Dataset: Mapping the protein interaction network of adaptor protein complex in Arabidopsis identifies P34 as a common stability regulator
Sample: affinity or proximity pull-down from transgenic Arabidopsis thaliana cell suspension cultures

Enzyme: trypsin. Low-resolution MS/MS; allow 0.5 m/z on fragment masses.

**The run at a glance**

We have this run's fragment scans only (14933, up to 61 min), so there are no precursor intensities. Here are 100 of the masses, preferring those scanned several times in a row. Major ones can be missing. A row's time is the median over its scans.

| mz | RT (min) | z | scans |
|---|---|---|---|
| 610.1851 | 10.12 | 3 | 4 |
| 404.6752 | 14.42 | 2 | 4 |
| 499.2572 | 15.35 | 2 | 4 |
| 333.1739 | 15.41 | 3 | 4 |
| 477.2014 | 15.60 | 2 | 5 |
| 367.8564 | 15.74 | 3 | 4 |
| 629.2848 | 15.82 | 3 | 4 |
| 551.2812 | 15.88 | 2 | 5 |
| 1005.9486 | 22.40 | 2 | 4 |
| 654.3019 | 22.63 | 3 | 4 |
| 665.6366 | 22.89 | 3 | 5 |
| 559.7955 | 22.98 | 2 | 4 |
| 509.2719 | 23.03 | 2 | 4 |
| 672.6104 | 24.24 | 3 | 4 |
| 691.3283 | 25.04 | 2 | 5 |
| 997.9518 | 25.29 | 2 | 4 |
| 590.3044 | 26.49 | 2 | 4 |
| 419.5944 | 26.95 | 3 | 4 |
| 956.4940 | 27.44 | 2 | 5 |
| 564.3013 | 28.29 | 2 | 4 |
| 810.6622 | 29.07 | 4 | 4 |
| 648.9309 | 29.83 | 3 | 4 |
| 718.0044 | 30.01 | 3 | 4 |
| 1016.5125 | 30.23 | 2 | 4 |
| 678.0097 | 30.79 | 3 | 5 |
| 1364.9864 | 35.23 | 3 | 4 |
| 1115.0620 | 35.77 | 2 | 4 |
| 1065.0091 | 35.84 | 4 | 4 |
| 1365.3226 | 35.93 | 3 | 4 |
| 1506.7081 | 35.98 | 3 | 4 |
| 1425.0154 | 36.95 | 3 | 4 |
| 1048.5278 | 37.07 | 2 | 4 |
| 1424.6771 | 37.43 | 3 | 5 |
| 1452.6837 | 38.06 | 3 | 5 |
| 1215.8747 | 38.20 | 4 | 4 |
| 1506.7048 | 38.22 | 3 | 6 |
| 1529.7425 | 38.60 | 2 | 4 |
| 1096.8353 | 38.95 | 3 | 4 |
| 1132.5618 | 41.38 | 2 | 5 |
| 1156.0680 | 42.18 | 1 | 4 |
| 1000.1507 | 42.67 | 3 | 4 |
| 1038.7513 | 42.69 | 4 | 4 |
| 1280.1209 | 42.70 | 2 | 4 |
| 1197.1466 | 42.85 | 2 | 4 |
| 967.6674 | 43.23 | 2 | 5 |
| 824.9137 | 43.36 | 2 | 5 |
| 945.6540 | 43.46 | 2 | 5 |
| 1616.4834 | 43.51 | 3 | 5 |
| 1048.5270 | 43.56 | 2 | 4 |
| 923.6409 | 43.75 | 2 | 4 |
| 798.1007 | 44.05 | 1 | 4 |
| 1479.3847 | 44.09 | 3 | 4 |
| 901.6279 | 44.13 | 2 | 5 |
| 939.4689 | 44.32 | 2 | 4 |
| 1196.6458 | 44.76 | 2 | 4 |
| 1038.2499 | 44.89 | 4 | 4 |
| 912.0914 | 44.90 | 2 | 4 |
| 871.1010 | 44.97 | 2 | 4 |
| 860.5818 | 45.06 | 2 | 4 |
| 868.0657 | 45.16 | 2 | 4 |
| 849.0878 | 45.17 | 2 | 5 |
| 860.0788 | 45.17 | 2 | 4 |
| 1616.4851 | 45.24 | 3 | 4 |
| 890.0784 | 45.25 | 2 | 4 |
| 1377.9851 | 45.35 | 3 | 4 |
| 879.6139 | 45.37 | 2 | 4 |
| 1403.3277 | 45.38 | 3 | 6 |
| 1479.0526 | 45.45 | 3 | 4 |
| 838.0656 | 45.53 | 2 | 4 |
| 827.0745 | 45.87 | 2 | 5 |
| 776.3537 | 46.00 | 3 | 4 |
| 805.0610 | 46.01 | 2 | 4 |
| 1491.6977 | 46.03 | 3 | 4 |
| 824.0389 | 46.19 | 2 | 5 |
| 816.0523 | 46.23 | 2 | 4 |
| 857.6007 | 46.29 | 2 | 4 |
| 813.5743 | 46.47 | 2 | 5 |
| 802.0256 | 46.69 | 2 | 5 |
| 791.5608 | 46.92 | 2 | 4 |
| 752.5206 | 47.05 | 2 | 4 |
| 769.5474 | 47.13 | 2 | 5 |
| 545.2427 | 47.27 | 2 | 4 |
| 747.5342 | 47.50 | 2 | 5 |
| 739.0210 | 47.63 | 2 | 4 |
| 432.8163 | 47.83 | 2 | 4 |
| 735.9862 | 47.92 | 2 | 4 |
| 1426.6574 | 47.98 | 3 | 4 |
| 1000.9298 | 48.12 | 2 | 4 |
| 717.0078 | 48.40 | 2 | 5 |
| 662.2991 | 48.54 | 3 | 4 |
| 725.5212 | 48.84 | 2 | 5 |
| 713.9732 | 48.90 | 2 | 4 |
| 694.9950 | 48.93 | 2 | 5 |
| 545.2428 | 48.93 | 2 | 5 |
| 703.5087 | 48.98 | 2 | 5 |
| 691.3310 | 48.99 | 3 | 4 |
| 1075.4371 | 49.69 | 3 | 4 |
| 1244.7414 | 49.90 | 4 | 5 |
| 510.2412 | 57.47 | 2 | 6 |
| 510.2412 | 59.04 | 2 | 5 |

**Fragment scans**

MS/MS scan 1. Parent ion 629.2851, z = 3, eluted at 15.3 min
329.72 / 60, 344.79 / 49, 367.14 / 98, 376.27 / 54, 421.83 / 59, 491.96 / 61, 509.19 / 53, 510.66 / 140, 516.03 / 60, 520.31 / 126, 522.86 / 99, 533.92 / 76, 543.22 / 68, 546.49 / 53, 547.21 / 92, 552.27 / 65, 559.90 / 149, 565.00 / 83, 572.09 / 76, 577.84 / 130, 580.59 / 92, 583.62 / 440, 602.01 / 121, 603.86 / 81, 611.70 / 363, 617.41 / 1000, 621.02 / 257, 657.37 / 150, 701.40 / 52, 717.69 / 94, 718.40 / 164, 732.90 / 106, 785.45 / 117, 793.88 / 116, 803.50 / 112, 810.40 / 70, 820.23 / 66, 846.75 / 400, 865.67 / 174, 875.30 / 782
Possible sequences:
- HGSGLGHSSSHGQHGSGSGR | 99%
Protein: Hornerin (HRNR, Q86YZ3, Homo sapiens), a common contaminant
Fragment annotation:
* 875.30 = y19++
* 583.62 = y19+++
* 846.75 = y18++
* 621.02 = y13++
* 657.37 = y7
* 520.31 = y6
* 785.45 = y8
* 522.86 = b11++
* 367.14 = b8++
* 717.69 = y15++
* 565.00 = y18+++
* 533.92 = y11++
* 820.23 = b9
* 421.83 = y9++
* 376.27 = y4
* 509.19 = b6

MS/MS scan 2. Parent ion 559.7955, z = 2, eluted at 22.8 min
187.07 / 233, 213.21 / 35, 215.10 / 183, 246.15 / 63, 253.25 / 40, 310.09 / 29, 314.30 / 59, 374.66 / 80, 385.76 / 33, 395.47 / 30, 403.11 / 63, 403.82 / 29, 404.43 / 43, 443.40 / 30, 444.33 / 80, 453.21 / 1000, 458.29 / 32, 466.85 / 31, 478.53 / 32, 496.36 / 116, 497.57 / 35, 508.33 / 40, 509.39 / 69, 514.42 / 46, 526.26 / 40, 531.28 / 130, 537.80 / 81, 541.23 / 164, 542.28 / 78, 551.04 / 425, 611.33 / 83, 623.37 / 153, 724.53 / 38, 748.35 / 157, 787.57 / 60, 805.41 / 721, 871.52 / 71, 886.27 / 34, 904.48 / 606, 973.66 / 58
Possible sequences:
- TLVGHDTFTK | 99%
Protein: Streptavidin (P22629, Streptomyces avidinii), a common contaminant
Fragment annotation:
* 453.21 = y8++
* 805.41 = y7
* 904.48 = y8
* 551.04 = precursor-H2O++
* 187.07 = a2
* 215.10 = b2
* 748.35 = y6
* 623.37 = b6
* 496.36 = y4
* 611.33 = y5
* 374.66 = y6++
* 871.52 = b8
* 509.39 = y9++
* 314.30 = b3
* 508.33 = b5

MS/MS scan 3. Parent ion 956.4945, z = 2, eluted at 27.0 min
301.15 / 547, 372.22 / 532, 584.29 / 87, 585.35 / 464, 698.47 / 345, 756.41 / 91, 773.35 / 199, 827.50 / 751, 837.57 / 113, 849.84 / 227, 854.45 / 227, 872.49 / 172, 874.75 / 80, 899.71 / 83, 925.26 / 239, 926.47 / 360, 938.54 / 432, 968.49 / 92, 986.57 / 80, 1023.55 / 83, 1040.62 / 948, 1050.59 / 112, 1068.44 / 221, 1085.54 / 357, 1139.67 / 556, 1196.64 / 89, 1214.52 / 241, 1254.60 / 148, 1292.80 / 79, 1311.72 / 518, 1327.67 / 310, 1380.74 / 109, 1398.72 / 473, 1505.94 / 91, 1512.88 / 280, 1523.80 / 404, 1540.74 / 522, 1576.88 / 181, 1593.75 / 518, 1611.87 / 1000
Possible sequences:
- LTGQNSGDVNVEINVAPGK | 99%
Protein: Keratin, type I cytoskeletal 9 (KRT9, P35527, Homo sapiens) (or a close relative), a common contaminant
Fragment annotation:
* 1611.87 = b16
* 1040.62 = y10
* 827.50 = y8
* 1139.67 = y11
* 301.15 = y3
* 372.22 = y4
* 1540.74 = b15
* 1311.72 = y13
* 1593.75 = b16-H2O
* 1398.72 = y14
* 585.35 = y6
* 1523.80 = b15-NH3
* 926.47 = y9
* 1085.54 = b11
* 698.47 = y7
* 1327.67 = b13
* 1512.88 = y15
* 1214.52 = b12
* 849.84 = y17++
* 854.45 = b9-H2O
* 1068.44 = b11-NH3
* 773.35 = b8
* 872.49 = b9
* 1254.60 = y12
* 1380.74 = y14-H2O
* 968.49 = b10-H2O
* 756.41 = b8-NH3
* 1196.64 = b12-H2O
* 584.29 = b6-NH3
* 1023.55 = y10-NH3
* 986.57 = b10

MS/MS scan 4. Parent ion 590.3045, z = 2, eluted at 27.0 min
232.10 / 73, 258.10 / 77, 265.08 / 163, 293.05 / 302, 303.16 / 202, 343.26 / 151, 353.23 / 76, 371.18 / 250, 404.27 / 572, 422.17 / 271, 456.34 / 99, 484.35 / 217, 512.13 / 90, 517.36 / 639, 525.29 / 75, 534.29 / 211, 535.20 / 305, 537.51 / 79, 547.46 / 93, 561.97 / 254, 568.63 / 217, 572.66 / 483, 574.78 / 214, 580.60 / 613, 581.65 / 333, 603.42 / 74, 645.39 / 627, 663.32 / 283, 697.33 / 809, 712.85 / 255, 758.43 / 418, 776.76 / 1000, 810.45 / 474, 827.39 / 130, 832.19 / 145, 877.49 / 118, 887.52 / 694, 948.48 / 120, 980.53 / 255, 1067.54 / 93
Possible sequences:
- YEELQITAGR | 99%
Protein: Keratin, type II cytoskeletal 1 (KRT1, P04264, Homo sapiens) (or a close relative), a common contaminant
Fragment annotation:
* 887.52 = y8
* 517.36 = y5
* 645.39 = y6
* 404.27 = y4
* 758.43 = y7
* 535.20 = b4
* 293.05 = b2
* 663.32 = b5
* 422.17 = b3
* 303.16 = y3
* 265.08 = a2
* 948.48 = b8
* 877.49 = b7
* 232.10 = y2

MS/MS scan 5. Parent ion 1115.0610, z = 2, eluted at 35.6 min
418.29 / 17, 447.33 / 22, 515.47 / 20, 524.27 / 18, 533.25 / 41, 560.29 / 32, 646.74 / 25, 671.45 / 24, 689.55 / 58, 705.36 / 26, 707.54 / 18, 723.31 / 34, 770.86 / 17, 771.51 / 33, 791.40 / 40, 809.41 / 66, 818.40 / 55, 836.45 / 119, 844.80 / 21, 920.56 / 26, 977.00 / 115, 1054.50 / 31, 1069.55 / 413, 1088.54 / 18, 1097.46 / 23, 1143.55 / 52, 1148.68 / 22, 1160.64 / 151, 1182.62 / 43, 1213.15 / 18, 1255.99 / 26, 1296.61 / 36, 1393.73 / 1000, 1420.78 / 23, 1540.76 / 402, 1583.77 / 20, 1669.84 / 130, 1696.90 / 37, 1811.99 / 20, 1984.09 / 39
Possible sequences:
- FELGLEFPNLPYYIDGDVK | 99%
Protein: Glutathione S-transferase class-mu 26 kDa isozyme (P08515, Schistosoma japonicum)
Fragment annotation:
* 1393.73 = y12
* 1069.55 = y9
* 1540.76 = y13
* 1160.64 = b10
* 1669.84 = y14
* 836.45 = b7
* 977.00 = y17++
* 809.41 = y7
* 689.55 = b6
* 818.40 = b7-H2O
* 1143.55 = b10-NH3
* 1182.62 = y10
* 533.25 = y5
* 791.40 = y7-H2O
* 1984.09 = b17
* 1696.90 = b14
* 1296.61 = y11
* 560.29 = b5
* 920.56 = y16++
* 671.45 = b6-H2O
* 1420.78 = b12
* 447.33 = b4
* 1811.99 = b15
* 1583.77 = b13
* 418.29 = y4

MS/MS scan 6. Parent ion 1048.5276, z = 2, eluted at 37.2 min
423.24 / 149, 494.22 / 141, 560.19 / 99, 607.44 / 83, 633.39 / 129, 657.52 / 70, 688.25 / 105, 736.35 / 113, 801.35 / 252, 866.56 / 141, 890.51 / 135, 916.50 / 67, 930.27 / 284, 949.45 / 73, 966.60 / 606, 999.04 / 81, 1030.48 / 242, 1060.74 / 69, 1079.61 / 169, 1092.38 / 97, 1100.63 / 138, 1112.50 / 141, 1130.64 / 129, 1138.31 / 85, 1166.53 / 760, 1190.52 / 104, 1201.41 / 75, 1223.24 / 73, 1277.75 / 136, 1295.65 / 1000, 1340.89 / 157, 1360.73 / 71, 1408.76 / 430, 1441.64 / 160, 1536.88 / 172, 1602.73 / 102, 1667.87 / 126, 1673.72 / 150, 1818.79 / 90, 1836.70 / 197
Possible sequences:
- ADLEMQIESLTEELAYLK | 99%
Protein: Keratin, type I cytoskeletal 10 (KRT10, P13645, Homo sapiens) (or a close relative), a common contaminant
Fragment annotation:
* 1295.65 = y11
* 1166.53 = y10
* 966.60 = y8
* 1408.76 = y12
* 930.27 = b8
* 801.35 = b7
* 1836.70 = b16
* 1536.88 = y13
* 1079.61 = y9
* 1673.72 = b15
* 423.24 = y3
* 1112.50 = b10-H2O
* 494.22 = y4
* 1130.64 = b10
* 1667.87 = y14
* 736.35 = y6
* 688.25 = b6
* 1602.73 = b14
* 560.19 = b5
* 1818.79 = b16-H2O
* 607.44 = y5
* 949.45 = y8-NH3
* 1360.73 = b12

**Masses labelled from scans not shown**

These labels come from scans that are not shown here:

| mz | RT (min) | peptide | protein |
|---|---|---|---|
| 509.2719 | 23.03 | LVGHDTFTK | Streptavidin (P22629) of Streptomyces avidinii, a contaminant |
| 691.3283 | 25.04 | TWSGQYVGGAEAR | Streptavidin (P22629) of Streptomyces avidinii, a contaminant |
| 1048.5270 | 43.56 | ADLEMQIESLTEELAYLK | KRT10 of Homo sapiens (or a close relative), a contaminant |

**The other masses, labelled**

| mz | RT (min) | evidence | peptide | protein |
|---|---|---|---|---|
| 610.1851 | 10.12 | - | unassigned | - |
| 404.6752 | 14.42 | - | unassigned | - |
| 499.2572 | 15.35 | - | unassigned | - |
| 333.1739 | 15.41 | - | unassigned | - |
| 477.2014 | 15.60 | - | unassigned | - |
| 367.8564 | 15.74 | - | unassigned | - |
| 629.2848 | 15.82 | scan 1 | HGSGLGHSSSHGQHGSGSGR | HRNR of Homo sapiens, a contaminant |
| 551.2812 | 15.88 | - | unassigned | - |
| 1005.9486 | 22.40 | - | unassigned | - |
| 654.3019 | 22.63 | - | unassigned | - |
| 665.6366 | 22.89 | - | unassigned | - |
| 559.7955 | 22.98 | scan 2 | TLVGHDTFTK | Streptavidin (P22629) of Streptomyces avidinii, a contaminant |
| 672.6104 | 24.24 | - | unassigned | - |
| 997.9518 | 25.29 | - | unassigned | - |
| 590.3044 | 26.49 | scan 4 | YEELQITAGR | KRT1 of Homo sapiens (or a close relative), a contaminant |
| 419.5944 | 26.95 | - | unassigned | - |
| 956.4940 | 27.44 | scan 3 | LTGQNSGDVNVEINVAPGK | KRT9 of Homo sapiens (or a close relative), a contaminant |
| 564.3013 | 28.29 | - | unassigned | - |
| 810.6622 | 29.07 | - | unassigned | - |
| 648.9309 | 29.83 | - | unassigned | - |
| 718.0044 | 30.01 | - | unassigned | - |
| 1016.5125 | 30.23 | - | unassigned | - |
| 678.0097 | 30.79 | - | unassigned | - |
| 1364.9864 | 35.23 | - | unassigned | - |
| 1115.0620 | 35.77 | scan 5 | FELGLEFPNLPYYIDGDVK | Glutathione S-transferase class-mu 26 kDa isozyme (P08515) |
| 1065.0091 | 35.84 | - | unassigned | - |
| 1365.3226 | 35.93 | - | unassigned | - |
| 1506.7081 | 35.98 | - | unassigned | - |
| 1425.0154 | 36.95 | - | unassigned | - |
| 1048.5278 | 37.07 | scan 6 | ADLEMQIESLTEELAYLK | KRT10 of Homo sapiens (or a close relative), a contaminant |
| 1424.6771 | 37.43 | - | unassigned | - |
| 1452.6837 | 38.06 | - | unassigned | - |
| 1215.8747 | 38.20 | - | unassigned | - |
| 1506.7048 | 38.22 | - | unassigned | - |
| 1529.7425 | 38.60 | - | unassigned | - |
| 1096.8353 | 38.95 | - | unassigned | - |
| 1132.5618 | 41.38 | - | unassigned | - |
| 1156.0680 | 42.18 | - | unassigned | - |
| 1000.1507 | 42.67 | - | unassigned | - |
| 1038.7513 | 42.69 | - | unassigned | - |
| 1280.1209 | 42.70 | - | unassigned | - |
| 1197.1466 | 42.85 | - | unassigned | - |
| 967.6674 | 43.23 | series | probably an ethoxylated polymer, in a series 44.026 Da apart in neutral mass | - |
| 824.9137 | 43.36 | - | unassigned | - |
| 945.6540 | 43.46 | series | probably an ethoxylated polymer, in a series 44.026 Da apart in neutral mass | - |
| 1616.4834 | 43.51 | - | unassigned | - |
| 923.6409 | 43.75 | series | probably an ethoxylated polymer, in a series 44.026 Da apart in neutral mass | - |
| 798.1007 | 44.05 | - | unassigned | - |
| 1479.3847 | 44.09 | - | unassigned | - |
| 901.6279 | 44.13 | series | probably an ethoxylated polymer, in a series 44.026 Da apart in neutral mass | - |
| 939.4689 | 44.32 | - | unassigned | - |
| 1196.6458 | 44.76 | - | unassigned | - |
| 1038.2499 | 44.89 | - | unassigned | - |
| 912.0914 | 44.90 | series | probably an ethoxylated polymer, in a series 44.026 Da apart in neutral mass | - |
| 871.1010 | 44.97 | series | probably an ethoxylated polymer, in a series 44.026 Da apart in neutral mass | - |
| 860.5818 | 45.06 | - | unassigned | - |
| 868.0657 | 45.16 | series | probably an ethoxylated polymer, in a series 44.026 Da apart in neutral mass | - |
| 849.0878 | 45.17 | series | probably an ethoxylated polymer, in a series 44.026 Da apart in neutral mass | - |
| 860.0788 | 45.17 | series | probably an ethoxylated polymer, in a series 44.026 Da apart in neutral mass | - |
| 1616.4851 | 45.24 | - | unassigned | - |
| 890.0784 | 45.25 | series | probably an ethoxylated polymer, in a series 44.026 Da apart in neutral mass | - |
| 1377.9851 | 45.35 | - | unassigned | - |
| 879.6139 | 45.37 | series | probably an ethoxylated polymer, in a series 44.026 Da apart in neutral mass | - |
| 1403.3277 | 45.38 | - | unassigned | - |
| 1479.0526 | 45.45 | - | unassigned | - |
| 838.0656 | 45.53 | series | probably an ethoxylated polymer, in a series 44.026 Da apart in neutral mass | - |
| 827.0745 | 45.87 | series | probably an ethoxylated polymer, in a series 44.026 Da apart in neutral mass | - |
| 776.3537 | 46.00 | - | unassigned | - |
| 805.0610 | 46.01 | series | probably an ethoxylated polymer, in a series 44.026 Da apart in neutral mass | - |
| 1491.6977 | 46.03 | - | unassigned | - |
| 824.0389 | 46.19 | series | probably an ethoxylated polymer, in a series 44.026 Da apart in neutral mass | - |
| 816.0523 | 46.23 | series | probably an ethoxylated polymer, in a series 44.026 Da apart in neutral mass | - |
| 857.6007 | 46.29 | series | probably an ethoxylated polymer, in a series 44.026 Da apart in neutral mass | - |
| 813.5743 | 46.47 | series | probably an ethoxylated polymer, in a series 44.026 Da apart in neutral mass | - |
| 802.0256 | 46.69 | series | probably an ethoxylated polymer, in a series 44.026 Da apart in neutral mass | - |
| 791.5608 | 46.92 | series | probably an ethoxylated polymer, in a series 44.026 Da apart in neutral mass | - |
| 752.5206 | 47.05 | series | probably an ethoxylated polymer, in a series 44.026 Da apart in neutral mass | - |
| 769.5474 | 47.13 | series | probably an ethoxylated polymer, in a series 44.026 Da apart in neutral mass | - |
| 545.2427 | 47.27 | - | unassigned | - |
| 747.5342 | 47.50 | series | probably an ethoxylated polymer, in a series 44.026 Da apart in neutral mass | - |
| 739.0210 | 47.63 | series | probably an ethoxylated polymer, in a series 44.026 Da apart in neutral mass | - |
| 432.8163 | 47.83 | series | probably an ethoxylated polymer, in a series 44.026 Da apart in neutral mass | - |
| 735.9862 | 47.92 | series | probably an ethoxylated polymer, in a series 44.026 Da apart in neutral mass | - |
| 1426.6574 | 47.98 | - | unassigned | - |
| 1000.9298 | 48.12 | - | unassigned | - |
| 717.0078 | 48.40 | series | probably an ethoxylated polymer, in a series 44.026 Da apart in neutral mass | - |
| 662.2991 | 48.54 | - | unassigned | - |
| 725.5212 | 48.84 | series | probably an ethoxylated polymer, in a series 44.026 Da apart in neutral mass | - |
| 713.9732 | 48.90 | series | probably an ethoxylated polymer, in a series 44.026 Da apart in neutral mass | - |
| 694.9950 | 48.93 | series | probably an ethoxylated polymer, in a series 44.026 Da apart in neutral mass | - |
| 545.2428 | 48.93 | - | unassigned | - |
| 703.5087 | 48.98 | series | probably an ethoxylated polymer, in a series 44.026 Da apart in neutral mass | - |
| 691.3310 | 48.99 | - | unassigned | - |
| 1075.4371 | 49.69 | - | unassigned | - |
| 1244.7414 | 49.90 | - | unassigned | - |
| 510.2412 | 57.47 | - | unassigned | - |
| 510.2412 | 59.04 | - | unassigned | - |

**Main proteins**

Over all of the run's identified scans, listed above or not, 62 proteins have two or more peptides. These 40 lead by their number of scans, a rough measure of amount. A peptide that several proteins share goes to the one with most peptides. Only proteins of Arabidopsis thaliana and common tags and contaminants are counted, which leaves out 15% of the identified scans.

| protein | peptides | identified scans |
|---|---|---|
| Streptavidin (P22629, Streptomyces avidinii), a common contaminant | 65 | 532 |
| Keratin, type II cytoskeletal 1 (KRT1, P04264, Homo sapiens), a common contaminant | 86 | 166 |
| Glutathione S-transferase class-mu 26 kDa isozyme (P08515, Schistosoma japonicum) | 43 | 152 |
| Keratin, type I cytoskeletal 10 (KRT10, P13645, Homo sapiens), a common contaminant | 53 | 134 |
| Keratin, type I cytoskeletal 9 (KRT9, P35527, Homo sapiens), a common contaminant | 73 | 129 |
| Keratin, type II cytoskeletal 2 epidermal (KRT2, P35908, Homo sapiens), a common contaminant | 61 | 84 |
| Hornerin (HRNR, Q86YZ3, Homo sapiens), a common contaminant | 24 | 47 |
| Keratin, type II cytoskeletal 5 (KRT5, P13647, Homo sapiens), a common contaminant | 31 | 44 |
| Keratin, type I cytoskeletal 14 (KRT14, P02533, Homo sapiens), a common contaminant | 27 | 39 |
| AP-1 complex subunit gamma-2 (At1g60070, Q9ZUI6) | 28 | 37 |
| Heat shock 70 kDa protein 1 (HSP70-1, P22953) | 25 | 35 |
| Trypsin (P00761, Sus scrofa), a common contaminant | 14 | 24 |
| Biotin carboxylase, chloroplastic (CAC2, O04983) | 18 | 21 |
| Acetyl-CoA carboxylase 2 (ACC2, F4I1L3) | 18 | 20 |
| Keratin, type II cytoskeletal 6A (KRT6A, P02538, Homo sapiens), a common contaminant | 18 | 20 |
| Keratin, type I cytoskeletal 16 (KRT16, P08779, Homo sapiens), a common contaminant | 13 | 18 |
| Elongation factor 1-alpha 1 (A1, P0DH99) | 14 | 17 |
| Actin-7 (ACT7, P53492) | 8 | 11 |
| Filaggrin-2 (FLG2, Q5D862, Homo sapiens), a common contaminant | 9 | 10 |
| Tubulin beta-4 chain (TUBB4, P24636) (or a close relative) | 8 | 10 |
| Keratin, type I cytoskeletal 17 (KRT17, Q04695, Homo sapiens), a common contaminant | 8 | 10 |
| Desmoglein-1 (DSG1, Q02413, Homo sapiens), a common contaminant | 8 | 10 |
| Heat shock protein 90-2 (HSP90-2, P55737) (or a close relative) | 9 | 9 |
| Eukaryotic initiation factor 4A-1 (EIF4A1, P41376) | 8 | 8 |
| Chaperone protein dnaJ 3 (ATJ3, Q94AW8) | 8 | 8 |
| Heat shock 70 kDa protein 3 (HSP70-3, O65719) | 8 | 8 |
| Heat shock 70 kDa protein 4 (HSP70-4, Q9LHA8) | 8 | 8 |
| Glyceraldehyde-3-phosphate dehydrogenase GAPC2, cytosolic (GAPC2, Q9FX54) (or a close relative) | 7 | 8 |
| Large ribosomal subunit protein uL6z/uL6y (RPL9B, P49209) | 6 | 8 |
| Is a member of the PF|00364 Biotin-requiring enzymes family (BLP1, Q8VZ68) | 6 | 8 |
| Tubulin alpha-2 chain (TUBA2, B9DGT7) (or a close relative) | 6 | 7 |
| Beta-adaptin-like protein B (BETAB-AD, Q9SUS3) | 6 | 6 |
| Elongation factor 2 (LOS1, Q9ASR1) | 5 | 6 |
| Biotin carboxyl carrier protein of acetyl-CoA carboxylase 1, chloroplastic (BCCP1, Q42533) | 5 | 6 |
| Protein ESSENTIAL FOR POTEXVIRUS ACCUMULATION 1 (EXA1, Q9FMM3) | 5 | 5 |
| GYF domain-containing protein (At1g24300, F4I983) | 5 | 5 |
| hypothetical protein (AT9943_LOCUS9383, A0A7G2EKA0) | 5 | 5 |
| AP-1 complex subunit mu-2 (AP1M2, O22715) | 4 | 4 |
| AP-1 complex subunit sigma-1 (AAP19-1, Q8LEZ8) | 4 | 4 |
| Histone H3.3 (HTR4, P59169) (or a close relative) | 4 | 4 |